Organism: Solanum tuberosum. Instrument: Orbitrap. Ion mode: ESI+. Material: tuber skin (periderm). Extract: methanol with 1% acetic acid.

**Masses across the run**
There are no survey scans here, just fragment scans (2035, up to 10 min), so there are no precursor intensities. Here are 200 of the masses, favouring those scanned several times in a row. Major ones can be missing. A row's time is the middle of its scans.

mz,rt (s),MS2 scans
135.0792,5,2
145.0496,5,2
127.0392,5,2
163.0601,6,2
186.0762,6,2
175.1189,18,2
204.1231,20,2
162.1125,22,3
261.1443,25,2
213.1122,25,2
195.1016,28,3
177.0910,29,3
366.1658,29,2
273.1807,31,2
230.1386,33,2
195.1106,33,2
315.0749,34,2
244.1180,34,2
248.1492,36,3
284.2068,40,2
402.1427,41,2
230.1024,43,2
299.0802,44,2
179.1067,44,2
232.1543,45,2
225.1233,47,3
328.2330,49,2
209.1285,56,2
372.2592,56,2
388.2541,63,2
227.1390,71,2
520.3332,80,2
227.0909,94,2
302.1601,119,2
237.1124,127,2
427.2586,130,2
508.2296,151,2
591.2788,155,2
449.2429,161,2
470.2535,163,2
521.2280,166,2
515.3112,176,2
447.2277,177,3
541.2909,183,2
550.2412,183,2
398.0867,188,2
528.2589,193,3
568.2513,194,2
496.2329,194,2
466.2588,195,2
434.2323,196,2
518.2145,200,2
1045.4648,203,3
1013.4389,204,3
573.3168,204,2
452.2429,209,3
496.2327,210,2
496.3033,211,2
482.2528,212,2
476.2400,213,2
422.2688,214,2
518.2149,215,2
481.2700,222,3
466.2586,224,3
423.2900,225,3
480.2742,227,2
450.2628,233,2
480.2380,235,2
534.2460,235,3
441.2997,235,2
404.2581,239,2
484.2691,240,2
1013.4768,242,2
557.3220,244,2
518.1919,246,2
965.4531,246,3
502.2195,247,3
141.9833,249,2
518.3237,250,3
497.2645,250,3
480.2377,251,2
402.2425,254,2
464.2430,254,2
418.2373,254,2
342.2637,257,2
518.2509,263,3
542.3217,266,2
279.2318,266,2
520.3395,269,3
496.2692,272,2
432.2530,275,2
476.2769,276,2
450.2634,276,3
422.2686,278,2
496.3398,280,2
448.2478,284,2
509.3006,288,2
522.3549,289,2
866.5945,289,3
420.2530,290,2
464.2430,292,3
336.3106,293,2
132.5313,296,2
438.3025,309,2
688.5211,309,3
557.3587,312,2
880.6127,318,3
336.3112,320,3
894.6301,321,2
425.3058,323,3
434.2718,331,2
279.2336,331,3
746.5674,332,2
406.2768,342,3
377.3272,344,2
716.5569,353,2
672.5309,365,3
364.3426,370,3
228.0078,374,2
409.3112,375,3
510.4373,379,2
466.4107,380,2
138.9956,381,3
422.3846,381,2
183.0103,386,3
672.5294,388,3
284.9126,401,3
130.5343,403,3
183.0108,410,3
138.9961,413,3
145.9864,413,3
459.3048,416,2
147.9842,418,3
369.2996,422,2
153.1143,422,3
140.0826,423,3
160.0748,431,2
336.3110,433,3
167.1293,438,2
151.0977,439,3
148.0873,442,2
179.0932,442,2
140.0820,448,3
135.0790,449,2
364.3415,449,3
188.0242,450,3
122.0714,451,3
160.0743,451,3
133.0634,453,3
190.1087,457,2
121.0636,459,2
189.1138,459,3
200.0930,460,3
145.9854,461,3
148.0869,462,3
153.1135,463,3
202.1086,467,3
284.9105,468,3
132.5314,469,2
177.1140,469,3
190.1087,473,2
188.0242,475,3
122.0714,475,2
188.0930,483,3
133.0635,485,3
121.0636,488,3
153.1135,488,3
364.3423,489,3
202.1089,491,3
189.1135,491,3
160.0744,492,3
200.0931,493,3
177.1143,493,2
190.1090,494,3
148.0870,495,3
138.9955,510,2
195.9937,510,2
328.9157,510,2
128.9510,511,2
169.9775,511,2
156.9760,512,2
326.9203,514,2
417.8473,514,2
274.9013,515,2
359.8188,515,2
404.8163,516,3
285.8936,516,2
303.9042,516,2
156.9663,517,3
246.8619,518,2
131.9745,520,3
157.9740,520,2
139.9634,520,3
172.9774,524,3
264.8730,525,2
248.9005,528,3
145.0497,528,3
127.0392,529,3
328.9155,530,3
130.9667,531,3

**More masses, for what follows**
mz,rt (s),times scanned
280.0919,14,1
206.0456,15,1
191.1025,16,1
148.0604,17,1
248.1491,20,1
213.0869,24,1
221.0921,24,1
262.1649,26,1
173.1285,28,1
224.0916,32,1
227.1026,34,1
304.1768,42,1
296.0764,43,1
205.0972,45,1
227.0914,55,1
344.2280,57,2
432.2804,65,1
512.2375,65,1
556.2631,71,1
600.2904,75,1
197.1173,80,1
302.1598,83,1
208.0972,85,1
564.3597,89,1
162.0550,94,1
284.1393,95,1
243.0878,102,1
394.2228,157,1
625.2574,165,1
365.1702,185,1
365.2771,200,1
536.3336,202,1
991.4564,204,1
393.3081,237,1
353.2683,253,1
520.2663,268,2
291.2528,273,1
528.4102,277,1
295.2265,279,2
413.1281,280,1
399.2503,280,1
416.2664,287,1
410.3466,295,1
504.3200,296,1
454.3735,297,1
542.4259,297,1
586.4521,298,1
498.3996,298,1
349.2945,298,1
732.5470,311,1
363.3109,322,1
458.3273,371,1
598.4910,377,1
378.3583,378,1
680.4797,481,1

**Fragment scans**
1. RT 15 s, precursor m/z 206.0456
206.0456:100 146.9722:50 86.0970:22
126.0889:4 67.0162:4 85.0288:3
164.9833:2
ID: [M+Na]+ of C5H13NO4S, probably choline sulfate, C[N+](C)(C)CCOS(=O)(=O)[O-].
Ranked candidates for C5H13NO4S [M+Na]+:
  choline sulfate, C[N+](C)(C)CCOS(=O)(=O)[O-] (0.80)
  something else (0.20)
Peaks:
  67.0162: C2H4NaO+
  85.0288: C4H5O2+
  86.0970: C5H12N+
  126.0889: C5H13NNaO+ (*OCC[N+](C)(C)C)
  146.9722: C2H4NaO4S+
  206.0456: C5H13NNaO4S+ precursor

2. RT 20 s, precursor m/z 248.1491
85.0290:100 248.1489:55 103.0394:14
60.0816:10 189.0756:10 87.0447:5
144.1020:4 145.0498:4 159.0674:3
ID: C11H21NO5, seen as [M+H]+: CAR 4:0;O. Only the carbons, unsaturation and extra oxygens of the chain are known. (acylcarnitine).
Peaks:
  60.0816: C3H10N+
  85.0290: C4H5O2+
  103.0394: C4H7O3+
  144.1020: C7H14NO2+
  189.0756: C8H13O5+
  248.1489: C11H22NO5+ precursor

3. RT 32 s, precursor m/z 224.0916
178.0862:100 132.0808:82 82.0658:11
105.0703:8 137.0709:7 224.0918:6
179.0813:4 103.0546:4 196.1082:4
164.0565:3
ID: Tentatively 2-(carboxymethylamino)-3-phenylpropanoic acid, O=C(O)CNC(Cc1ccccc1)C(=O)O (C11H13NO4, [M+H]+). Class: Carboxylic acids and derivatives.
Ranked candidates for C11H13NO4 [M+H]+:
  2-(carboxymethylamino)-3-phenylpropanoic acid, O=C(O)CNC(Cc1ccccc1)C(=O)O (0.51)
  something else (0.49)
Peaks:
  82.0658: C5H8N+
  105.0703: C8H9+
  132.0808: C9H10N+
  178.0862: C10H12NO2+
  224.0918: C11H14NO4+ precursor

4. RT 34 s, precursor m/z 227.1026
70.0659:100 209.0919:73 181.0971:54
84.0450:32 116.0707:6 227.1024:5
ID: [M+H]+ of C10H14N2O4; a weak lead is Cyclo(Pro-Glu), O=C(O)CCC1NC(=O)C2CCCN2C1=O or something close to it. Class: Carboxylic acids and derivatives.
Peaks:
  70.0659: C4H8N+
  84.0450: C4H6NO+
  116.0707: C5H10NO2+
  181.0971: C9H13N2O2+
  209.0919: C10H13N2O3+
  227.1024: C10H15N2O4+ precursor

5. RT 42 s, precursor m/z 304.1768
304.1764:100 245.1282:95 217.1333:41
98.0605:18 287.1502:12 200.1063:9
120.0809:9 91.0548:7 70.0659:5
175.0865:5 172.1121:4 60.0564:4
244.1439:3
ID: Likely N=C(N)NCCCC1NC(=O)C(Cc2ccccc2)NC1=O or a close isomer (C15H21N5O2, [M+H]+). Class: Carboxylic acids and derivatives.
Peaks:
  70.0659: C4H8N+
  91.0548: C7H7+
  98.0605: C5H8NO+
  120.0809: C8H10N+
  172.1121: C12H14N+
  175.0865: C10H11N2O+
  217.1333: C13H17N2O+
  245.1282: C14H17N2O2+
  287.1502: C15H19N4O2+
  304.1764: C15H22N5O2+ precursor

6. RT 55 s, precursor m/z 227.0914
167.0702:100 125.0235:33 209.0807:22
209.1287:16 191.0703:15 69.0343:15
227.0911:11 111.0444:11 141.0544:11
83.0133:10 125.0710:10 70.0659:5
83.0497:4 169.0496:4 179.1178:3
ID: Tentatively Lunatinin E, CC(=O)CC(O)Cc1cc(O)c(C)c(=O)o1 (C11H14O5, [M+H]+).
Ranked candidates for C11H14O5 [M+H]+:
  Lunatinin E, CC(=O)CC(O)Cc1cc(O)c(C)c(=O)o1 (0.62)
  something else (0.38)
Peaks:
  69.0343: C4H5O+
  83.0133: C4H3O2+
  83.0497: C5H7O+
  111.0444: C6H7O2+
  125.0235: C6H5O3+
  141.0544: C7H9O3+
  167.0702: C9H11O3+
  169.0496: C8H9O4+
  191.0703: C11H11O3+
  209.0807: C11H13O4+
  227.0911: C11H15O5+ precursor

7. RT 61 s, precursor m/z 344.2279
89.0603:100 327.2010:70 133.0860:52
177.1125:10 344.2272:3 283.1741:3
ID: Best structure, with high confidence: heptaethylene glycol, OCCOCCOCCOCCOCCOCCOCCO (C14H30O8, [M+NH4]+). Class: Organooxygen compounds.
Ranked candidates for C14H30O8 [M+NH4]+:
  heptaethylene glycol, OCCOCCOCCOCCOCCOCCOCCO (0.95)
  something else (0.05)
Peaks:
  89.0603: C4H9O2+ (*CCOCCO)
  133.0860: C6H13O3+ (*CCOCCOCCO)
  177.1125: C8H17O4+ (*CCOCCOCCOCCO)
  327.2010: C14H31O8+
  344.2272: C14H34NO8+ precursor

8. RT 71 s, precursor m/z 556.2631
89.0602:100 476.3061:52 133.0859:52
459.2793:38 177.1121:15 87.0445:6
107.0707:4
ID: Tentatively O=S(=O)(O)OCCOCCOCCOCCOCCOCCOCCOCCOCCOCCO (C20H42O14S, [M+NH4]+).
Ranked candidates for C20H42O14S [M+NH4]+:
  O=S(=O)(O)OCCOCCOCCOCCOCCOCCOCCOCCOCCOCCO (0.65)
  something else (0.35)
Peaks:
  87.0445: C4H7O2+
  89.0602: C4H9O2+
  133.0859: C6H13O3+
  177.1121: C8H17O4+
  459.2793: C20H43O11+

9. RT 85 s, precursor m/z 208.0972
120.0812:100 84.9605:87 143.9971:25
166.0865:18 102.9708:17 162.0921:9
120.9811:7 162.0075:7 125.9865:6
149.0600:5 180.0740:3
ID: Best structure, with high confidence: N-acetylphenylalanine, CC(=O)NC(Cc1ccccc1)C(=O)O (C11H13NO3, [M+H]+). Much of the strong signal is not assigned to this ion.

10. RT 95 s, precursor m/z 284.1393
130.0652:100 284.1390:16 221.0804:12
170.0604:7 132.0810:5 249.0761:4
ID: [M+H]+ of C16H17N3O2: cyclo(L-Trp-L-Pro), O=C1NC(Cc2c[nH]c3ccccc23)C(=O)N2CCCC12, or an isomer much like it.
Peaks:
  130.0652: C9H8N+
  132.0810: C9H10N+
  170.0604: C11H8NO+
  284.1390: C16H18N3O2+ precursor

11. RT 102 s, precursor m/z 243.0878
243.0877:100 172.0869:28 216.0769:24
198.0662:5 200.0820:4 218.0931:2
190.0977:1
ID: Neutral formula C12H10N4O2 ([M+H]+); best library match lumichrome, SMILES Cc1cc2nc3[nH]c(=O)[nH]c(=O)c3nc2cc1C.
Peaks:
  172.0869: C10H10N3+
  198.0662: C11H8N3O+
  200.0820: C11H10N3O+
  216.0769: C11H10N3O2+
  243.0877: C12H11N4O2+ precursor

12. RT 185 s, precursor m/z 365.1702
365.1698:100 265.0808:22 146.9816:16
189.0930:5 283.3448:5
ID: Tentatively bis(2-butoxyethyl) 2-hydroxyethyl phosphate, CCCCOCCOP(=O)(OCCO)OCCOCCCC (C14H31O7P, [M+Na]+).
Ranked candidates for C14H31O7P [M+Na]+:
  bis(2-butoxyethyl) 2-hydroxyethyl phosphate, CCCCOCCOP(=O)(OCCO)OCCOCCCC (0.56)
  1-butoxyethyl bis(1-ethoxyethyl) phosphate, CCCCOC(C)OP(=O)(OC(C)OCC)OC(C)OCC (0.04)
  something else (0.40)
Peaks:
  146.9816: C2H5NaO4P+
  265.0808: C8H19NaO6P+
  365.1698: C14H31NaO7P+ precursor

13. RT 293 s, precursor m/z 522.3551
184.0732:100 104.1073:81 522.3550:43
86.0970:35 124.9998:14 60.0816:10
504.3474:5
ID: Level 3: LPC 18:1 | C26H52NO7P | [M+H]+. The chain is known only by its carbons and double bonds.
Peaks:
  60.0816: C3H10N+
  86.0970: C5H12N+
  104.1073: C5H14NO+
  124.9998: C2H6O4P+
  184.0732: C5H15NO4P+
  504.3474: C26H51NO6P+
  522.3550: C26H53NO7P+ precursor

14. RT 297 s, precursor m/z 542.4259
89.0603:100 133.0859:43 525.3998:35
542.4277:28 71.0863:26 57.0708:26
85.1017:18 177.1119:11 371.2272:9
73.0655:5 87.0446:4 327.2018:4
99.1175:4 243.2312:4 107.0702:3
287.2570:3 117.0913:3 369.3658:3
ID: [M+NH4]+ of C27H56O9; a weak lead is CCCCCCCCCCCOCCOCCOCCOCCOCCOCCOCCOCCO or something close to it. Class: Organooxygen compounds.
Peaks:
  57.0708: C4H9+
  71.0863: C5H11+
  73.0655: C4H9O+
  85.1017: C6H13+
  87.0446: C4H7O2+
  89.0603: C4H9O2+
  133.0859: C6H13O3+
  177.1119: C8H17O4+
  327.2018: C14H31O8+
  371.2272: C16H35O9+
  525.3998: C27H57O9+
  542.4277: C27H60NO9+ precursor

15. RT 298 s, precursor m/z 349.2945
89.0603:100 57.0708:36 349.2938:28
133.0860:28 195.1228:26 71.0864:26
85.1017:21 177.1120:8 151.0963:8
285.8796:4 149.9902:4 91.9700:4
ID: Likely 2-[2-[2-(2-undecoxyethoxy)ethoxy]ethoxy]ethanol, CCCCCCCCCCCOCCOCCOCCOCCO or a close isomer (C19H40O5, [M+H]+).
Peaks:
  57.0708: C4H9+
  71.0864: C5H11+
  85.1017: C6H13+
  151.0963: C6H15O4+
  195.1228: C8H19O5+
  349.2938: C19H41O5+ precursor

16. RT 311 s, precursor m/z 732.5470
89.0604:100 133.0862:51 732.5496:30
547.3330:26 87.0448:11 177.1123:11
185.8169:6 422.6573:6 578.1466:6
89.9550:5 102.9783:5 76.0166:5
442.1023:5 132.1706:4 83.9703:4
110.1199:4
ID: [M+NH4]+ of C36H74O13; a weak lead is CCCCCCCCCCCCOCCOCCOCCOCCOCCOCCOCCOCCOCCOCCOCCOCCO or something close to it. Class: Organooxygen compounds.
Peaks:
  87.0448: C4H7O2+
  89.0604: C4H9O2+
  133.0862: C6H13O3+
  177.1123: C8H17O4+
  547.3330: C24H51O13+
  732.5496: C36H78NO13+ precursor

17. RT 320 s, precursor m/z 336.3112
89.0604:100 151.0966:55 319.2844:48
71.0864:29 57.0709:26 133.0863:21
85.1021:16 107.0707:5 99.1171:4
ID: [M+NH4]+ of C18H38O4: Triethylene Glycol Monododecyl Ether, CCCCCCCCCCCCOCCOCCOCCO, or an isomer much like it. Class: Organooxygen compounds.
Ranked candidates for C18H38O4 [M+NH4]+:
  Triethylene Glycol Monododecyl Ether, CCCCCCCCCCCCOCCOCCOCCO (0.46)
  2-[2-[2-(10-methylundecoxy)ethoxy]ethoxy]ethanol, CC(C)CCCCCCCCCOCCOCCOCCO (0.03)
  something else (0.51)
Peaks:
  57.0709: C4H9+
  71.0864: C5H11+
  85.1021: C6H13+
  107.0707: C4H11O3+
  151.0966: C6H15O4+
  319.2844: C18H39O4+

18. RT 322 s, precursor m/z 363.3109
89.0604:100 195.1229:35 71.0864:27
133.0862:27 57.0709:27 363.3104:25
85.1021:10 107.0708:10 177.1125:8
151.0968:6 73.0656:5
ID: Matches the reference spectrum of 3,6,9,12-Tetraoxatetracosan-1-ol. Formula C20H42O5, ion [M+H]+, structure C(CCCCCCCCC)CCOCCOCCOCCOCCO. Chain, branch and double-bond positions are not determined.
Peaks:
  57.0709: C4H9+
  71.0864: C5H11+
  73.0656: C4H9O+
  85.1021: C6H13+
  107.0708: C4H11O3+
  151.0968: C6H15O4+
  195.1229: C8H19O5+
  363.3104: C20H43O5+ precursor

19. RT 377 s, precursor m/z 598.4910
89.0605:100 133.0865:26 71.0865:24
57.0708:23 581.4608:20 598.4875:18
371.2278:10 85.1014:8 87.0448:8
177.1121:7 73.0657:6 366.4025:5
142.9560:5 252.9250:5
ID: [M+NH4]+ of C31H64O9; a weak lead is CCCCCCCCCCCCCCCOCCOCCOCCOCCOCCOCCOCCOCCO or something close to it. Class: Organooxygen compounds.
Peaks:
  57.0708: C4H9+
  71.0865: C5H11+
  73.0657: C4H9O+
  85.1014: C6H13+
  87.0448: C4H7O2+
  371.2278: C16H35O9+
  598.4875: C31H68NO9+ precursor

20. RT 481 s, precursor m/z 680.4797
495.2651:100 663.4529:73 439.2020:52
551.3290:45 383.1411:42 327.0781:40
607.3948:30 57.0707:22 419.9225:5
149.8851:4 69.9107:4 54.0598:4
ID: [M+NH4]+ of C42H63O4P, probably Tris(2,4-di-tert-butylphenyl)phosphate, CC(C)(C)c1ccc(OP(=O)(Oc2ccc(C(C)(C)C)cc2C(C)(C)C)Oc2ccc(C(C)(C)C)cc2C(C)(C)C)c(C(C)(C)C)c1. Class: Organic phosphoric acids and derivatives.
Ranked candidates for C42H63O4P [M+NH4]+:
  Tris(2,4-di-tert-butylphenyl)phosphate, CC(C)(C)c1ccc(OP(=O)(Oc2ccc(C(C)(C)C)cc2C(C)(C)C)Oc2ccc(C(C)(C)C)cc2C(C)(C)C)c(C(C)(C)C)c1 (0.84)
  something else (0.16)
Peaks:
  57.0707: C4H9+ (*C(C)(C)C)
  327.0781: C18H16O4P+
  383.1411: C22H24O4P+
  495.2651: C30H40O4P+
  551.3290: C34H48O4P+
  607.3948: C38H56O4P+
  663.4529: C42H64O4P+

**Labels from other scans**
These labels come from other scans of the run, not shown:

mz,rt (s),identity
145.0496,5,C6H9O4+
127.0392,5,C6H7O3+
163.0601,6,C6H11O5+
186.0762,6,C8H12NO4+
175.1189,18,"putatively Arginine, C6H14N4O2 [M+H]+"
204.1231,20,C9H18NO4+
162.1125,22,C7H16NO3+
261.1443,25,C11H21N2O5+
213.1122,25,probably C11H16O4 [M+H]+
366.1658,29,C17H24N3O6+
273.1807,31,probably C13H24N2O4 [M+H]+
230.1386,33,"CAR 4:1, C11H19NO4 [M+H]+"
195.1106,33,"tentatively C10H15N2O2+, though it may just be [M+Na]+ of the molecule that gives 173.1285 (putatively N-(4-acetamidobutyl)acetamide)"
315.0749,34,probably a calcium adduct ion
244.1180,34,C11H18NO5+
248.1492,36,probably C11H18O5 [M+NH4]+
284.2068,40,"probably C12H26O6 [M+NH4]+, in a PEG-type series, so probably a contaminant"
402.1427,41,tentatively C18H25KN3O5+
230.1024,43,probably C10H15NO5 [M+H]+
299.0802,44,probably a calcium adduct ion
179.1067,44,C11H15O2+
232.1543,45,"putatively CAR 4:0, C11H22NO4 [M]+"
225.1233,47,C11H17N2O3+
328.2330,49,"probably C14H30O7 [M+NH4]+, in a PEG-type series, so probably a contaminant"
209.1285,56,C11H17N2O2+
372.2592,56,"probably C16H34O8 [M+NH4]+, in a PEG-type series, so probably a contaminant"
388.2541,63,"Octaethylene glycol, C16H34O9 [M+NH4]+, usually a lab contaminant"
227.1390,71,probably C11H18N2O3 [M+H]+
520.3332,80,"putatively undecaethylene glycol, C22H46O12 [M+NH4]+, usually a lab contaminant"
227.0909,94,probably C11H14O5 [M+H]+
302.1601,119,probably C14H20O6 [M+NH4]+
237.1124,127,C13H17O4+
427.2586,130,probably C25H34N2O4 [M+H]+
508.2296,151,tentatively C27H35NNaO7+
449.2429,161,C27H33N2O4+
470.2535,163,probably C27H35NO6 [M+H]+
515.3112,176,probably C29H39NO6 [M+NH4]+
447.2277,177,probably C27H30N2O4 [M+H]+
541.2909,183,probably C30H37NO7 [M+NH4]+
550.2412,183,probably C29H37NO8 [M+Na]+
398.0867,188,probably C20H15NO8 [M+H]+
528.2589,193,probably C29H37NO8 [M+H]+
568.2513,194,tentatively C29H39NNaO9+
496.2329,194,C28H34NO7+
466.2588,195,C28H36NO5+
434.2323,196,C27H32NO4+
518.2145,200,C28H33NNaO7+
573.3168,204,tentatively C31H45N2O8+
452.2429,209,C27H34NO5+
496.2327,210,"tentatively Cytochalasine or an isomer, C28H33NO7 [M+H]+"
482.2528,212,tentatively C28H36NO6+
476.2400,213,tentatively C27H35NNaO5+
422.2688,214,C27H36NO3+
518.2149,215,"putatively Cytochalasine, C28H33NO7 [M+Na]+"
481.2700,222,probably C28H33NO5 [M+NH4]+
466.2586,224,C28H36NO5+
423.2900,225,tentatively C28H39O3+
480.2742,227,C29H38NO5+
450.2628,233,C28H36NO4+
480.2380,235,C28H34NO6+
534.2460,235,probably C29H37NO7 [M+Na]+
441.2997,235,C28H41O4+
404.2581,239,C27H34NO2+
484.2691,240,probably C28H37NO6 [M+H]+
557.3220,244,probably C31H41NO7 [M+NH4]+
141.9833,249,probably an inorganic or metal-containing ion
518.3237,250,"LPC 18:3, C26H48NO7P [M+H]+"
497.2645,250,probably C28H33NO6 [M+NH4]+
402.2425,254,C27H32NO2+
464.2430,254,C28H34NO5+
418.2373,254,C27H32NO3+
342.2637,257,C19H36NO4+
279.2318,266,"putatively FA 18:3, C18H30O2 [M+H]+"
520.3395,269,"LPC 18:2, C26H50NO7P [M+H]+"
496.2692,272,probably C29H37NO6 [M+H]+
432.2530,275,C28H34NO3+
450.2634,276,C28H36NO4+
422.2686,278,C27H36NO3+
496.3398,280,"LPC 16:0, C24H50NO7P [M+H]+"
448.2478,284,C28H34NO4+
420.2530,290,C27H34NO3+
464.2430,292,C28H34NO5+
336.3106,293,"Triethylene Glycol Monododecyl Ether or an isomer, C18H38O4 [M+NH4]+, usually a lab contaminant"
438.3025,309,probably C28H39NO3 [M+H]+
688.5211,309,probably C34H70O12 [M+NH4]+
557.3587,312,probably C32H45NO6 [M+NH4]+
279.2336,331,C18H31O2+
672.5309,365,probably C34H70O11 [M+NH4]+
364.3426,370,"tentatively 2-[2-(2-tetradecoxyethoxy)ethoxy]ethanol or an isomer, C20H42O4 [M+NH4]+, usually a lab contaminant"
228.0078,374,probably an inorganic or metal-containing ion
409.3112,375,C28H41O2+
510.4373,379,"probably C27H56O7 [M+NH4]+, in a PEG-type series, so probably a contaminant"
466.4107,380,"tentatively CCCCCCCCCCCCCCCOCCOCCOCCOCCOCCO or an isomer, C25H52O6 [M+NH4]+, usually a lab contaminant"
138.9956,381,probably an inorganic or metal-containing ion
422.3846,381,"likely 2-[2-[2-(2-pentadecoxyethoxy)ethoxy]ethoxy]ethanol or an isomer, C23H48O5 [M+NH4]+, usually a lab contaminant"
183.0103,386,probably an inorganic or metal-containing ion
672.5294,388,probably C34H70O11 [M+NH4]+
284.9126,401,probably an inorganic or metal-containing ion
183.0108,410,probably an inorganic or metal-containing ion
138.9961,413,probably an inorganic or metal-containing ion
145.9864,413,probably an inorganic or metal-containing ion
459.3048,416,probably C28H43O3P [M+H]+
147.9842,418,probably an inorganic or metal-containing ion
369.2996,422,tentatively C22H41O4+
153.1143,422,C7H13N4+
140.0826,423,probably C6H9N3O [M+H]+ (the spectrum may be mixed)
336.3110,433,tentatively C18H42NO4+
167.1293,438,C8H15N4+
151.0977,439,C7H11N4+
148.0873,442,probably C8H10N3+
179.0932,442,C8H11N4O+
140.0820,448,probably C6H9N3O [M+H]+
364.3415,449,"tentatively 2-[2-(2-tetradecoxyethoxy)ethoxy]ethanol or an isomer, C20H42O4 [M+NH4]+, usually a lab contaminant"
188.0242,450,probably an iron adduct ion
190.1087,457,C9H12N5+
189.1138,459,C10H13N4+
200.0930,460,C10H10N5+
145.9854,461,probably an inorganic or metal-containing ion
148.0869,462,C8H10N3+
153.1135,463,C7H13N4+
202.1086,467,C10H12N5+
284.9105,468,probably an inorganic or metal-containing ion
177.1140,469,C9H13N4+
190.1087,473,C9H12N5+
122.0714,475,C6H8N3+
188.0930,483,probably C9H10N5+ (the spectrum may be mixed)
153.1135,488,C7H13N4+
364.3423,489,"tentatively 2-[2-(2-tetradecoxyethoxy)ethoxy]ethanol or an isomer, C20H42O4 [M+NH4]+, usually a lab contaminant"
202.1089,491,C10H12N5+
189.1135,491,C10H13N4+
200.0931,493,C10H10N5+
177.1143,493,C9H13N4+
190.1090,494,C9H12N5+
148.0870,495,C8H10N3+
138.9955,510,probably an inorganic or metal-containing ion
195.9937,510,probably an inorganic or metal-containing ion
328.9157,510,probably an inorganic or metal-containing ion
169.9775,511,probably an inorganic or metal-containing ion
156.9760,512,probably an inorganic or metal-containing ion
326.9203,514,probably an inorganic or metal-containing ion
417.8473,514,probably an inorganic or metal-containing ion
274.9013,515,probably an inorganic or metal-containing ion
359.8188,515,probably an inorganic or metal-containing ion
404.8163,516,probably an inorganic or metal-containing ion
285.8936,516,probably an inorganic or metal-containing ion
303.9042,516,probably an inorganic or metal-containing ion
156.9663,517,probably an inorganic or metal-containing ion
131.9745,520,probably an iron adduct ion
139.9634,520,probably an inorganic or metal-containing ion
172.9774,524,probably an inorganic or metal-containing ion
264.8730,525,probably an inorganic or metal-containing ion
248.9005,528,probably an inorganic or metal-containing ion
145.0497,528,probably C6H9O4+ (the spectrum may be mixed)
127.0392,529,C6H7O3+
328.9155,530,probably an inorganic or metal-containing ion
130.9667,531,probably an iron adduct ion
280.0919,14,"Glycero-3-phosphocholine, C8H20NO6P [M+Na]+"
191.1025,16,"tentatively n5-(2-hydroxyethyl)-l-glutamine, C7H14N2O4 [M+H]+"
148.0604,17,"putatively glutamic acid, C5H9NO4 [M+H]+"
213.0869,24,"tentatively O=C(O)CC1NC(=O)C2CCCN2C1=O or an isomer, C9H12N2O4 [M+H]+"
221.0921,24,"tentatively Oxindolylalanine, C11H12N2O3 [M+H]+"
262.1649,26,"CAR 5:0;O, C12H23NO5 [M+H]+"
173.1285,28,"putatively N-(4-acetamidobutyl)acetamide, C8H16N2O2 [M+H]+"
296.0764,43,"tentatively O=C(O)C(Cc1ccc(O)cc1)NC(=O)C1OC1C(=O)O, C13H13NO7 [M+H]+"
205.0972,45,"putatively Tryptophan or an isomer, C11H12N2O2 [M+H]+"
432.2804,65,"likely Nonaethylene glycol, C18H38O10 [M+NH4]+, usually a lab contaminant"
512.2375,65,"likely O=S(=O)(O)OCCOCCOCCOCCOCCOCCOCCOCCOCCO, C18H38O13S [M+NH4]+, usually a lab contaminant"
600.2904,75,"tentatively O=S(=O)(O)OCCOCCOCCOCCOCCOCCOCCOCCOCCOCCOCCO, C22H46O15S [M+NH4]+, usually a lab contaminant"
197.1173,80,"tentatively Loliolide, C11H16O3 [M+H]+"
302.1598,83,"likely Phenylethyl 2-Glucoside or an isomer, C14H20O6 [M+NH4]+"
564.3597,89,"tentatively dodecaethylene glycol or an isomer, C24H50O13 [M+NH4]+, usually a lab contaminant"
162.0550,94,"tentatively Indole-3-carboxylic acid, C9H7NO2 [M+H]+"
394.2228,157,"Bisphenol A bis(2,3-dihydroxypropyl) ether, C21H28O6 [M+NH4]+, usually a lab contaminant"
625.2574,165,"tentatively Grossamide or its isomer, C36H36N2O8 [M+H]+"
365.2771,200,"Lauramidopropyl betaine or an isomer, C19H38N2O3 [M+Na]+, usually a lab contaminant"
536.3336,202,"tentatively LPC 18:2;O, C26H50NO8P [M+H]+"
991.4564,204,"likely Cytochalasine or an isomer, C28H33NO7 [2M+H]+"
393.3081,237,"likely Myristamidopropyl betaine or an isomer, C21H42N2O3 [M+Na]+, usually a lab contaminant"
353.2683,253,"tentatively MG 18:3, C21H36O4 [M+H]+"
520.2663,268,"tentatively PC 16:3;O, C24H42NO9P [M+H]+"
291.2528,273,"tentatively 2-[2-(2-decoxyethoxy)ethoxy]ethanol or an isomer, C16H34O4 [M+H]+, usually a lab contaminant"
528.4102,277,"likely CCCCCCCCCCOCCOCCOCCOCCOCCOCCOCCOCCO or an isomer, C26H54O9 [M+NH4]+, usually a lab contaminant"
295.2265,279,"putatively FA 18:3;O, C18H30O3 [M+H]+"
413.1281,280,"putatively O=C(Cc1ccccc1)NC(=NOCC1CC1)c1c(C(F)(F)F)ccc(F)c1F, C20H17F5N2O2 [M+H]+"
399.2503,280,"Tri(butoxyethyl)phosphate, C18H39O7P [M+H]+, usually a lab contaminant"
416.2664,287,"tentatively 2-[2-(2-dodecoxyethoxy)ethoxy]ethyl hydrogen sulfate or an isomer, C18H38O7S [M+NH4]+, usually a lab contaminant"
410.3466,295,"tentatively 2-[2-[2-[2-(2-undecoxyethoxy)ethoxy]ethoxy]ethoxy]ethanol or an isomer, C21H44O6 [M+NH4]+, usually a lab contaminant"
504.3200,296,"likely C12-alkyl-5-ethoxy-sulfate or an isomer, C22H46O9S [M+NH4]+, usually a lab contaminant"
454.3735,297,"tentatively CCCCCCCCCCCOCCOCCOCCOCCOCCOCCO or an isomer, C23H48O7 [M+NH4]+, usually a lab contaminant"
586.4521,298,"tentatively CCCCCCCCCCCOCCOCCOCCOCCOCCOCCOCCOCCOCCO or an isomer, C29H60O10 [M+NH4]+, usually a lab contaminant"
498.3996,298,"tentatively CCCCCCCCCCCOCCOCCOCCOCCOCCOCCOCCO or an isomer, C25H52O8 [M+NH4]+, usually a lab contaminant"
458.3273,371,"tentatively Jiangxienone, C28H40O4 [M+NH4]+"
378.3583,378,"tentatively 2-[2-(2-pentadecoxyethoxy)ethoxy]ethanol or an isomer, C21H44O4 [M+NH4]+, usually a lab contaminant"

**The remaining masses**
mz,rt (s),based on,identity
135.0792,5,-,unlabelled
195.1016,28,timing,probably [M+H-H2O]+ of the molecule that gives 213.1122 (C11H16O4)
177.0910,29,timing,probably [M+H-2H2O]+ of the molecule that gives 213.1122 (C11H16O4)
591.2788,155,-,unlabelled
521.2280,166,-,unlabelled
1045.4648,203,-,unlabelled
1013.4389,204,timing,probably [2M+Na]+ of the molecule that gives 991.4564 (likely Cytochalasine or an isomer)
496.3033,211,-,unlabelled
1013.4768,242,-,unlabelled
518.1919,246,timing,probably [M+K]+ of the molecule that gives 497.2645 (C28H33NO6)
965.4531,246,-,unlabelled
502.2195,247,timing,probably [M+Na]+ of the molecule that gives 497.2645 (C28H33NO6)
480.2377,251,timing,probably [M+H]+ of the molecule that gives 497.2645 (C28H33NO6)
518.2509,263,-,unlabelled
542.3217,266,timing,probably [M+Na]+ of the molecule that gives 520.3395 (LPC 18:2)
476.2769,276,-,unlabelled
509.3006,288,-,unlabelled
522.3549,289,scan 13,"LPC 18:1, C26H52NO7P [M+H]+"
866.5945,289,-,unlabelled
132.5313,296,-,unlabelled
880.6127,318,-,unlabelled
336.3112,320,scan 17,"Triethylene Glycol Monododecyl Ether or an isomer, C18H38O4 [M+NH4]+, usually a lab contaminant"
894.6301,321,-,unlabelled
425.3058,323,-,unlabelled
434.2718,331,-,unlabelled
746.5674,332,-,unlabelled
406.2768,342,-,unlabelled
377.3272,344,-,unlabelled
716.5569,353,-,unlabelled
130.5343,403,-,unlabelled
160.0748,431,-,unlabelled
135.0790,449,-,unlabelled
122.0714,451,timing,probably [M+H-H2O]+ of the molecule that gives 140.0820 (C6H9N3O)
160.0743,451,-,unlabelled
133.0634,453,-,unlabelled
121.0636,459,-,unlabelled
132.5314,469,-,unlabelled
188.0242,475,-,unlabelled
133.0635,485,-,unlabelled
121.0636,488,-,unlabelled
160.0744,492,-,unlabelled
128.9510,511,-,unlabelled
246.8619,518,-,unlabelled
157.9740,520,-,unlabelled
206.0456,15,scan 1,"likely choline sulfate, C5H13NO4S [M+Na]+"
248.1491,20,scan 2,"putatively CAR 4:0;O, C11H21NO5 [M+H]+"
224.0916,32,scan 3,"tentatively 2-(carboxymethylamino)-3-phenylpropanoic acid, C11H13NO4 [M+H]+"
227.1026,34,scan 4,"tentatively Cyclo(Pro-Glu) or an isomer, C10H14N2O4 [M+H]+"
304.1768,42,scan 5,"likely N=C(N)NCCCC1NC(=O)C(Cc2ccccc2)NC1=O or an isomer, C15H21N5O2 [M+H]+"
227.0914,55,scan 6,"tentatively Lunatinin E, C11H14O5 [M+H]+"
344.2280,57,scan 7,"heptaethylene glycol, C14H30O8 [M+NH4]+, usually a lab contaminant"
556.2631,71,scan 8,"tentatively O=S(=O)(O)OCCOCCOCCOCCOCCOCCOCCOCCOCCOCCO, C20H42O14S [M+NH4]+, usually a lab contaminant"
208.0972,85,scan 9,"likely N-acetylphenylalanine, C11H13NO3 [M+H]+ (the spectrum may be mixed)"
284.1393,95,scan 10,"cyclo(L-Trp-L-Pro) or an isomer, C16H17N3O2 [M+H]+"
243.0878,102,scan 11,"putatively lumichrome, C12H10N4O2 [M+H]+"
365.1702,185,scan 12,"tentatively bis(2-butoxyethyl) 2-hydroxyethyl phosphate, C14H31O7P [M+Na]+, usually a lab contaminant"
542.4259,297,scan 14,"tentatively CCCCCCCCCCCOCCOCCOCCOCCOCCOCCOCCOCCO or an isomer, C27H56O9 [M+NH4]+, usually a lab contaminant"
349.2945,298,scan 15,"likely 2-[2-[2-(2-undecoxyethoxy)ethoxy]ethoxy]ethanol or an isomer, C19H40O5 [M+H]+, usually a lab contaminant"
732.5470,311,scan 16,"tentatively CCCCCCCCCCCCOCCOCCOCCOCCOCCOCCOCCOCCOCCOCCOCCOCCO or an isomer, C36H74O13 [M+NH4]+, usually a lab contaminant"
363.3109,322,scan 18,"putatively 3,6,9,12-Tetraoxatetracosan-1-ol or an isomer, C20H42O5 [M+H]+, usually a lab contaminant"
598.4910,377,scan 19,"tentatively CCCCCCCCCCCCCCCOCCOCCOCCOCCOCCOCCOCCOCCO or an isomer, C31H64O9 [M+NH4]+, usually a lab contaminant"
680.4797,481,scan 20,"likely Tris(2,4-di-tert-butylphenyl)phosphate, C42H63O4P [M+NH4]+, usually a lab contaminant"

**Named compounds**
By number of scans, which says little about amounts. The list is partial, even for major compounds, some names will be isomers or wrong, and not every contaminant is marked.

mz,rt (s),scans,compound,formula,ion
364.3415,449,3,"tentatively 2-[2-(2-tetradecoxyethoxy)ethoxy]ethanol or an isomer, usually a lab contaminant",C20H42O4,[M+NH4]+
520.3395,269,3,LPC 18:2,C26H50NO7P,[M+H]+
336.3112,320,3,"Triethylene Glycol Monododecyl Ether or an isomer, usually a lab contaminant",C18H38O4,[M+NH4]+
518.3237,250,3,LPC 18:3,C26H48NO7P,[M+H]+
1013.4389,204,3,likely Cytochalasine or an isomer,C28H33NO7,probably [2M+Na]+
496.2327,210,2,tentatively Cytochalasine or an isomer,C28H33NO7,[M+H]+
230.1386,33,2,CAR 4:1,C11H19NO4,[M+H]+
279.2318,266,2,putatively FA 18:3,C18H30O2,[M+H]+
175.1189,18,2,putatively Arginine,C6H14N4O2,[M+H]+
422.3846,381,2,"likely 2-[2-[2-(2-pentadecoxyethoxy)ethoxy]ethoxy]ethanol or an isomer, usually a lab contaminant",C23H48O5,[M+NH4]+
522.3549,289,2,LPC 18:1,C26H52NO7P,[M+H]+
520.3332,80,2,"putatively undecaethylene glycol, usually a lab contaminant",C22H46O12,[M+NH4]+
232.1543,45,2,putatively CAR 4:0,C11H22NO4,[M]+
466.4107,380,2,"tentatively CCCCCCCCCCCCCCCOCCOCCOCCOCCOCCO or an isomer, usually a lab contaminant",C25H52O6,[M+NH4]+
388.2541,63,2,"Octaethylene glycol, usually a lab contaminant",C16H34O9,[M+NH4]+
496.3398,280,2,LPC 16:0,C24H50NO7P,[M+H]+
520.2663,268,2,tentatively PC 16:3;O,C24H42NO9P,[M+H]+
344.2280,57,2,"heptaethylene glycol, usually a lab contaminant",C14H30O8,[M+NH4]+
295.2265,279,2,putatively FA 18:3;O,C18H30O3,[M+H]+
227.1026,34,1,tentatively Cyclo(Pro-Glu) or an isomer,C10H14N2O4,[M+H]+
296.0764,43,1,tentatively O=C(O)C(Cc1ccc(O)cc1)NC(=O)C1OC1C(=O)O,C13H13NO7,[M+H]+
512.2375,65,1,"likely O=S(=O)(O)OCCOCCOCCOCCOCCOCCOCCOCCOCCO, usually a lab contaminant",C18H38O13S,[M+NH4]+
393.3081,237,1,"likely Myristamidopropyl betaine or an isomer, usually a lab contaminant",C21H42N2O3,[M+Na]+
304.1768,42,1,likely N=C(N)NCCCC1NC(=O)C(Cc2ccccc2)NC1=O or an isomer,C15H21N5O2,[M+H]+
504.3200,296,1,"likely C12-alkyl-5-ethoxy-sulfate or an isomer, usually a lab contaminant",C22H46O9S,[M+NH4]+
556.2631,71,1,"tentatively O=S(=O)(O)OCCOCCOCCOCCOCCOCCOCCOCCOCCOCCO, usually a lab contaminant",C20H42O14S,[M+NH4]+
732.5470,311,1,"tentatively CCCCCCCCCCCCOCCOCCOCCOCCOCCOCCOCCOCCOCCOCCOCCOCCO or an isomer, usually a lab contaminant",C36H74O13,[M+NH4]+
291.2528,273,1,"tentatively 2-[2-(2-decoxyethoxy)ethoxy]ethanol or an isomer, usually a lab contaminant",C16H34O4,[M+H]+
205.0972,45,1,putatively Tryptophan or an isomer,C11H12N2O2,[M+H]+
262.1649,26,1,CAR 5:0;O,C12H23NO5,[M+H]+
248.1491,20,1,putatively CAR 4:0;O,C11H21NO5,[M+H]+
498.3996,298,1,"tentatively CCCCCCCCCCCOCCOCCOCCOCCOCCOCCOCCO or an isomer, usually a lab contaminant",C25H52O8,[M+NH4]+
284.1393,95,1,cyclo(L-Trp-L-Pro) or an isomer,C16H17N3O2,[M+H]+
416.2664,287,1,"tentatively 2-[2-(2-dodecoxyethoxy)ethoxy]ethyl hydrogen sulfate or an isomer, usually a lab contaminant",C18H38O7S,[M+NH4]+
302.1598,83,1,likely Phenylethyl 2-Glucoside or an isomer,C14H20O6,[M+NH4]+
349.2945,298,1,"likely 2-[2-[2-(2-undecoxyethoxy)ethoxy]ethoxy]ethanol or an isomer, usually a lab contaminant",C19H40O5,[M+H]+
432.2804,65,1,"likely Nonaethylene glycol, usually a lab contaminant",C18H38O10,[M+NH4]+
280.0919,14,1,Glycero-3-phosphocholine,C8H20NO6P,[M+Na]+
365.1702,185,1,"tentatively bis(2-butoxyethyl) 2-hydroxyethyl phosphate, usually a lab contaminant",C14H31O7P,[M+Na]+
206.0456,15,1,likely choline sulfate,C5H13NO4S,[M+Na]+
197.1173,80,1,tentatively Loliolide,C11H16O3,[M+H]+
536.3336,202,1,tentatively LPC 18:2;O,C26H50NO8P,[M+H]+
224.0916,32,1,tentatively 2-(carboxymethylamino)-3-phenylpropanoic acid,C11H13NO4,[M+H]+
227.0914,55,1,tentatively Lunatinin E,C11H14O5,[M+H]+
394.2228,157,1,"Bisphenol A bis(2,3-dihydroxypropyl) ether, usually a lab contaminant",C21H28O6,[M+NH4]+
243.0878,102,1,putatively lumichrome,C12H10N4O2,[M+H]+
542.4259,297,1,"tentatively CCCCCCCCCCCOCCOCCOCCOCCOCCOCCOCCOCCO or an isomer, usually a lab contaminant",C27H56O9,[M+NH4]+
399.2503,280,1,"Tri(butoxyethyl)phosphate, usually a lab contaminant",C18H39O7P,[M+H]+
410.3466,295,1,"tentatively 2-[2-[2-[2-(2-undecoxyethoxy)ethoxy]ethoxy]ethoxy]ethanol or an isomer, usually a lab contaminant",C21H44O6,[M+NH4]+
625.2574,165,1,tentatively Grossamide or its isomer,C36H36N2O8,[M+H]+
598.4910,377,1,"tentatively CCCCCCCCCCCCCCCOCCOCCOCCOCCOCCOCCOCCOCCO or an isomer, usually a lab contaminant",C31H64O9,[M+NH4]+
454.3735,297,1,"tentatively CCCCCCCCCCCOCCOCCOCCOCCOCCOCCO or an isomer, usually a lab contaminant",C23H48O7,[M+NH4]+
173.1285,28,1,putatively N-(4-acetamidobutyl)acetamide,C8H16N2O2,[M+H]+
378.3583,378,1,"tentatively 2-[2-(2-pentadecoxyethoxy)ethoxy]ethanol or an isomer, usually a lab contaminant",C21H44O4,[M+NH4]+
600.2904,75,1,"tentatively O=S(=O)(O)OCCOCCOCCOCCOCCOCCOCCOCCOCCOCCOCCO, usually a lab contaminant",C22H46O15S,[M+NH4]+
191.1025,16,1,tentatively n5-(2-hydroxyethyl)-l-glutamine,C7H14N2O4,[M+H]+
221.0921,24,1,tentatively Oxindolylalanine,C11H12N2O3,[M+H]+
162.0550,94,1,tentatively Indole-3-carboxylic acid,C9H7NO2,[M+H]+
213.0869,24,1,tentatively O=C(O)CC1NC(=O)C2CCCN2C1=O or an isomer,C9H12N2O4,[M+H]+
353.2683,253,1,tentatively MG 18:3,C21H36O4,[M+H]+
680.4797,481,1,"likely Tris(2,4-di-tert-butylphenyl)phosphate, usually a lab contaminant",C42H63O4P,[M+NH4]+
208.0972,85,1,likely N-acetylphenylalanine (the spectrum may be mixed),C11H13NO3,[M+H]+
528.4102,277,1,"likely CCCCCCCCCCOCCOCCOCCOCCOCCOCCOCCOCCO or an isomer, usually a lab contaminant",C26H54O9,[M+NH4]+
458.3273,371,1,tentatively Jiangxienone,C28H40O4,[M+NH4]+
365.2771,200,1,"Lauramidopropyl betaine or an isomer, usually a lab contaminant",C19H38N2O3,[M+Na]+
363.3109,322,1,"putatively 3,6,9,12-Tetraoxatetracosan-1-ol or an isomer, usually a lab contaminant",C20H42O5,[M+H]+
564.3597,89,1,"tentatively dodecaethylene glycol or an isomer, usually a lab contaminant",C24H50O13,[M+NH4]+
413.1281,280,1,putatively O=C(Cc1ccccc1)NC(=NOCC1CC1)c1c(C(F)(F)F)ccc(F)c1F,C20H17F5N2O2,[M+H]+
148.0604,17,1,putatively glutamic acid,C5H9NO4,[M+H]+
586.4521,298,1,"tentatively CCCCCCCCCCCOCCOCCOCCOCCOCCOCCOCCOCCOCCO or an isomer, usually a lab contaminant",C29H60O10,[M+NH4]+